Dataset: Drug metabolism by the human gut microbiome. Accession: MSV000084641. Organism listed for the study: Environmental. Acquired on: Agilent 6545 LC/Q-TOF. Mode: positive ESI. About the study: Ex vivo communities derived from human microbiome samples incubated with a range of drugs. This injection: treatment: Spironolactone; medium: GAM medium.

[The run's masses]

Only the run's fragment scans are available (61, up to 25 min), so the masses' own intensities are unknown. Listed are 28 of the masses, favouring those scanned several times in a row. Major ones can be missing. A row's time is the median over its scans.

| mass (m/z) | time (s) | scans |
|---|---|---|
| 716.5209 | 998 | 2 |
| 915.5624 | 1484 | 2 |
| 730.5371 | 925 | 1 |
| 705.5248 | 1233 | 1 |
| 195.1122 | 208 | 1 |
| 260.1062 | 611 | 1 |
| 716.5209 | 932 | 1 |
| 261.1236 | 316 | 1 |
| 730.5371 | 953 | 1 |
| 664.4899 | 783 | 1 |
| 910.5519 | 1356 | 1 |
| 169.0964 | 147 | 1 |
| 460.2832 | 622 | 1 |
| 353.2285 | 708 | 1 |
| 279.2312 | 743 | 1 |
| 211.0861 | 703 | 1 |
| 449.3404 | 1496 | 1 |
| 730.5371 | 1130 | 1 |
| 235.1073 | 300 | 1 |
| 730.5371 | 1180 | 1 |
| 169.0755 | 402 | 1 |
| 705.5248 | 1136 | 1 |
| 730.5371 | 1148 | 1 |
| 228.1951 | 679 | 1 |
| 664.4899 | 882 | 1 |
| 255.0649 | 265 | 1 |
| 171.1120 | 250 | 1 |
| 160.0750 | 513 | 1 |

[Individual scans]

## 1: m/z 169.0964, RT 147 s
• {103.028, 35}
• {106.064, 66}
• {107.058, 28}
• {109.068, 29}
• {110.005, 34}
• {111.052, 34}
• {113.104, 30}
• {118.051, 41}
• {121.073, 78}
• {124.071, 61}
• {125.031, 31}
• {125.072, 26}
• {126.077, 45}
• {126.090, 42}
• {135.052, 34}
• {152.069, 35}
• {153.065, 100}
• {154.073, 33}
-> Ion C8H13N2O2+, likely [M+H]+ of C8H12N2O2; structure open. Much of the strong signal is not assigned to this ion.

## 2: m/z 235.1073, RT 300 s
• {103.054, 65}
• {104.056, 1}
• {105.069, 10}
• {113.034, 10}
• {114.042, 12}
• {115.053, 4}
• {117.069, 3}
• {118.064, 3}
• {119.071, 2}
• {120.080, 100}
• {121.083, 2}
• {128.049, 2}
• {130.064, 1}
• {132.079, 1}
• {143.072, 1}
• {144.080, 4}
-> Ion C12H15N2O3+, likely [M+H]+ of C12H14N2O3; structure open.
Assigned peaks: 120.080 C8H10N+ loss of C4H5NO3; 115.053 C9H7+ loss of C3H8N2O3; 113.034 C4H5N2O2+ loss of C8H10O; 105.069 C8H9+ loss of C4H6N2O3; 103.054 C8H7+ loss of C4H8N2O3
Candidates for C12H14N2O3 [M+H]+, with the chance of each: CYCLO(-PHE-SER), O=C1NC(Cc2ccccc2)C(=O)NC1CO 43%; 6-benzyl-3-hydroxy-3-methylpiperazine-2,5-dione, CC1(O)NC(=O)C(Cc2ccccc2)NC1=O 6%; NC(CO)C1=NC(Cc2ccccc2)C(=O)O1 (in silico) 3%; not listed 48%

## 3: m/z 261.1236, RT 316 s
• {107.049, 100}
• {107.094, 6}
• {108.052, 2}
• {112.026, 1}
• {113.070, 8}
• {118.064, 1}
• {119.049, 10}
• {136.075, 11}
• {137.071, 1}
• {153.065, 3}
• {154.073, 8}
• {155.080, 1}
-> Formula C14H16N2O3, ion [M+H]+. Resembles cyclo(tyrosyl-prolyl) (O=C1NC(Cc2ccc(O)cc2)C(=O)N2CCCC12) but not peak for peak; possibly an isomer.
Assigned peaks: 155.080 C7H11N2O2+ loss of C7H6O; 153.065 C7H9N2O2+ loss of C7H8O; 137.071 C7H9N2O+ loss of C7H8O2; 136.075 C8H10NO+ loss of C6H7NO2; 119.049 C8H7O+ loss of C6H10N2O2; 118.064 C8H8N+ loss of C6H9NO3; 113.070 C5H9N2O+ loss of C9H8O2; 107.049 C7H7O+ loss of C7H10N2O2

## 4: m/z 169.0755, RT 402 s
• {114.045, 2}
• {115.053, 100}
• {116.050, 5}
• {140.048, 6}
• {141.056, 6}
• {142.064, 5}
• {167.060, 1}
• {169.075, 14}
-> Norharman, C11H8N2, [M+H]+, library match (level 2). SMILES c1ccc2c(c1)[nH]c1cnccc12.
Assigned peaks: 169.075 precursor; 142.064 C10H8N+ loss of HCN; 140.048 C10H6N+ loss of CH3N; 116.050 C8H6N+ loss of C3H3N; 115.053 C9H7+ loss of C2H2N2

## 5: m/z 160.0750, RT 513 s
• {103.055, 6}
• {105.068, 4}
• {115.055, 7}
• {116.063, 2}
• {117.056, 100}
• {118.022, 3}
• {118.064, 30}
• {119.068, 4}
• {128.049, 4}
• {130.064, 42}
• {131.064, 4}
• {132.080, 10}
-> Ion C10H10NO+, likely [M+H]+ of C10H9NO; structure open.
Assigned peaks: 132.080 C9H10N+ loss of CO; 130.064 C9H8N+ loss of CH2O; 118.064 C8H8N+ loss of C2H2O; 115.055 C9H7+ loss of CH3NO
Candidates for C10H9NO [M+H]+, with the chance of each: Indole-3-acetaldehyde, O=CCc1c[nH]c2ccccc12 14%; not listed 86%

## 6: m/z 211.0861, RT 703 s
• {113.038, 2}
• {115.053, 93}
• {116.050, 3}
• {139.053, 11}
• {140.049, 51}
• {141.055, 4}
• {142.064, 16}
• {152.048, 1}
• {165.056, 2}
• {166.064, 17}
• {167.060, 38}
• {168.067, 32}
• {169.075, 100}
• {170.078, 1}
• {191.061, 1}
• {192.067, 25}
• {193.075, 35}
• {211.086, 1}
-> Ion C13H11N2O+, likely [M+H]+ of C13H10N2O; structure open.
Assigned peaks: 211.086 precursor; 193.075 C13H9N2+ loss of H2O; 169.075 C11H9N2+ loss of C2H2O; 167.060 C11H7N2+ loss of C2H4O; 166.064 C12H8N+ loss of CH3NO; 142.064 C10H8N+ loss of C3H3NO; 140.049 C10H6N+ loss of C3H5NO; 139.053 C11H7+ loss of C2H4N2O; 115.053 C9H7+ loss of C4H4N2O

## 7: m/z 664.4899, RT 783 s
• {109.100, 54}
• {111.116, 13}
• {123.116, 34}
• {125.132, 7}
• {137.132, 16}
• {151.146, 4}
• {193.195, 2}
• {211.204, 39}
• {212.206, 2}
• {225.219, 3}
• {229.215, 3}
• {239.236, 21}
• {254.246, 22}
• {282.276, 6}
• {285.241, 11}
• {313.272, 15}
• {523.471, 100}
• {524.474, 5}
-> phosphatidylethanolamine; PE 30:0; C35H70NO8P; [M+H]+. Sum composition; the individual chains are not resolved.
Assigned peaks: 523.471 C33H63O4+ loss of C2H8NO4P; 313.272 C19H37O3+; 285.241 C17H33O3+; 282.276 C18H36NO+; 254.246 C16H32NO+; 239.236 C16H31O+; 211.204 C14H27O+; 151.146 C11H19+; 137.132 C10H17+; 125.132 C9H17+; 123.116 C9H15+; 111.116 C8H15+; 109.100 C8H13+

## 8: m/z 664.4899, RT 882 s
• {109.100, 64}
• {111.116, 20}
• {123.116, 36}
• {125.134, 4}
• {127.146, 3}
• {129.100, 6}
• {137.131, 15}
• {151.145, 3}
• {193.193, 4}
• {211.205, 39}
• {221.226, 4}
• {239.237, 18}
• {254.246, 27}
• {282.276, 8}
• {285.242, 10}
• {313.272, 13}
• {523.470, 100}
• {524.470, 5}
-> Fragments are those of a phosphatidylethanolamine. Mass fits PE 30:0, C35H70NO8P, as [M+H]+. Sum composition; the individual chains are not resolved.
Assigned peaks: 523.470 C33H63O4+ loss of C2H8NO4P; 313.272 C19H37O3+; 285.242 C17H33O3+; 282.276 C18H36NO+; 254.246 C16H32NO+; 239.237 C16H31O+; 221.226 C16H29+; 211.205 C14H27O+; 193.193 C14H25+; 137.131 C10H17+; 123.116 C9H15+; 111.116 C8H15+; 109.100 C8H13+

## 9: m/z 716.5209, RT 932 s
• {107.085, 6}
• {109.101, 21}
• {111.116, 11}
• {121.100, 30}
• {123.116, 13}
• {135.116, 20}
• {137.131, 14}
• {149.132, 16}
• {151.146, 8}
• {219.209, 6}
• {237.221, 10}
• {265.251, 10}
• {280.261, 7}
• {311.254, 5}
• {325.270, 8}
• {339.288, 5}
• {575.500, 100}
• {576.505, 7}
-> Lipid: PE 34:2 (C39H74NO8P, [M+H]+). Only the total of carbons and double bonds is known.
Assigned peaks: 575.500 C37H67O4+ loss of C2H8NO4P; 339.288 C21H39O3+; 325.270 C20H37O3+; 280.261 C18H34NO+; 265.251 C18H33O+; 237.221 C16H29O+; 219.209 C16H27+; 149.132 C11H17+; 137.131 C10H17+; 135.116 C10H15+; 123.116 C9H15+; 121.100 C9H13+; 111.116 C8H15+; 109.101 C8H13+; 107.085 C8H11+

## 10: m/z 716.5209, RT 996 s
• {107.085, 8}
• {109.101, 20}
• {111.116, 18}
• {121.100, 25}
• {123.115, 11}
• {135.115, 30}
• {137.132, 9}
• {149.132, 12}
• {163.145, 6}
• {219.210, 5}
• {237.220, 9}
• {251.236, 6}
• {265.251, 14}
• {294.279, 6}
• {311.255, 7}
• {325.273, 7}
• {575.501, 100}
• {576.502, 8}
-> Lipid: PE 34:2 (C39H74NO8P, [M+H]+).
Assigned peaks: 575.501 C37H67O4+ loss of C2H8NO4P; 325.273 C20H37O3+; 311.255 C19H35O3+; 294.279 C19H36NO+; 265.251 C18H33O+; 251.236 C17H31O+; 237.220 C16H29O+; 219.210 C16H27+; 149.132 C11H17+; 137.132 C10H17+; 135.115 C10H15+; 123.115 C9H15+; 121.100 C9H13+; 111.116 C8H15+; 109.101 C8H13+; 107.085 C8H11+

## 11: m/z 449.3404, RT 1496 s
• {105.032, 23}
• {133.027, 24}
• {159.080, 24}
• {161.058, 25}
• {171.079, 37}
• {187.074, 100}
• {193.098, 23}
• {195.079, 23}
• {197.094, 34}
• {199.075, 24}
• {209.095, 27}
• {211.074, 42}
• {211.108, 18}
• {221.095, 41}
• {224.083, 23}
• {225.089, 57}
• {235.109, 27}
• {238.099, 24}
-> Ion C31H45O2+, likely [M+H]+ of C31H44O2; structure open. Class: Prenol lipids.
Assigned peaks: 235.109 C17H15O+; 225.089 C15H13O2+; 221.095 C16H13O+; 211.074 C14H11O2+; 209.095 C15H13O+; 199.075 C13H11O2+; 197.094 C14H13O+; 195.079 C14H11O+; 187.074 C12H11O2+; 171.079 C12H11O+; 161.058 C10H9O2+; 159.080 C11H11O+; 133.027 C8H5O2+
Candidates, with the chance of each: CC(=CCC1=C(C)C(=O)c2ccccc2C1=O)CCC=C(C)CCCC(C)CCCC(C)C as [M+H]+ 27%; Phytonadione epoxide, (E,2S,3R)-, CC(=CCC12OC1(C)C(=O)c1ccccc1C2=O)CCCC(C)CCCC(C)CCCC(C)C as [M+H-H2O]+ 9%; not listed 64%

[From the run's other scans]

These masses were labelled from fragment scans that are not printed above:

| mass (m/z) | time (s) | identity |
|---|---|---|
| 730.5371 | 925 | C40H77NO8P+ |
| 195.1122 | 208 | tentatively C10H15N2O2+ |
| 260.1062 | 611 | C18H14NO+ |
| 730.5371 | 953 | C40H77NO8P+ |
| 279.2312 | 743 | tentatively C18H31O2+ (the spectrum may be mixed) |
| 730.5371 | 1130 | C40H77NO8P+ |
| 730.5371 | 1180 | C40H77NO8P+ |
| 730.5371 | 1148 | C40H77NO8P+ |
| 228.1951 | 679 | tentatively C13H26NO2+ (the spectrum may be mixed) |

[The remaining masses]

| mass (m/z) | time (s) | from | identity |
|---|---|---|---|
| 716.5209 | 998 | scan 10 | PE 34:2, C39H74NO8P [M+H]+ |
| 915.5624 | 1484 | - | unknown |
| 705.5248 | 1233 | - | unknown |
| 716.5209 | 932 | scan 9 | PE 34:2, C39H74NO8P [M+H]+ |
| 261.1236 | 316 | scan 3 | tentatively cyclo(tyrosyl-prolyl) or an isomer, C14H16N2O3 [M+H]+ |
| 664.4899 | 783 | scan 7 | PE 30:0, C35H70NO8P [M+H]+ |
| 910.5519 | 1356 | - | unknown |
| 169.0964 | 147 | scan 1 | probably C8H12N2O2 [M+H]+ (the spectrum may be mixed) |
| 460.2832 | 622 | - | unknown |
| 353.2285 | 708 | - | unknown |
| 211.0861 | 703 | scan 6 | probably C13H10N2O [M+H]+ |
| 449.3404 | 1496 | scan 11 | probably C31H44O2 [M+H]+ |
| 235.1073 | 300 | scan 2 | probably C12H14N2O3 [M+H]+ |
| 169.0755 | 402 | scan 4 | putatively Norharman, C11H8N2 [M+H]+ |
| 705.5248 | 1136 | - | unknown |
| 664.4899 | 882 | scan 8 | PE 30:0, C35H70NO8P [M+H]+ |
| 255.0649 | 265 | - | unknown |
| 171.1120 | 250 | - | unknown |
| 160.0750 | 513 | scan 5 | probably C10H9NO [M+H]+ |

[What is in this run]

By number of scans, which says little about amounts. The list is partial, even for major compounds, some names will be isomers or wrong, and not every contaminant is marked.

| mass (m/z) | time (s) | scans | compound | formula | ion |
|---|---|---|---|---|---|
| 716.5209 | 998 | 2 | PE 34:2 | C39H74NO8P | [M+H]+ |
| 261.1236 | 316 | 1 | tentatively cyclo(tyrosyl-prolyl) or an isomer | C14H16N2O3 | [M+H]+ |
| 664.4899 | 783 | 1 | PE 30:0 | C35H70NO8P | [M+H]+ |
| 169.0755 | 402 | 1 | putatively Norharman | C11H8N2 | [M+H]+ |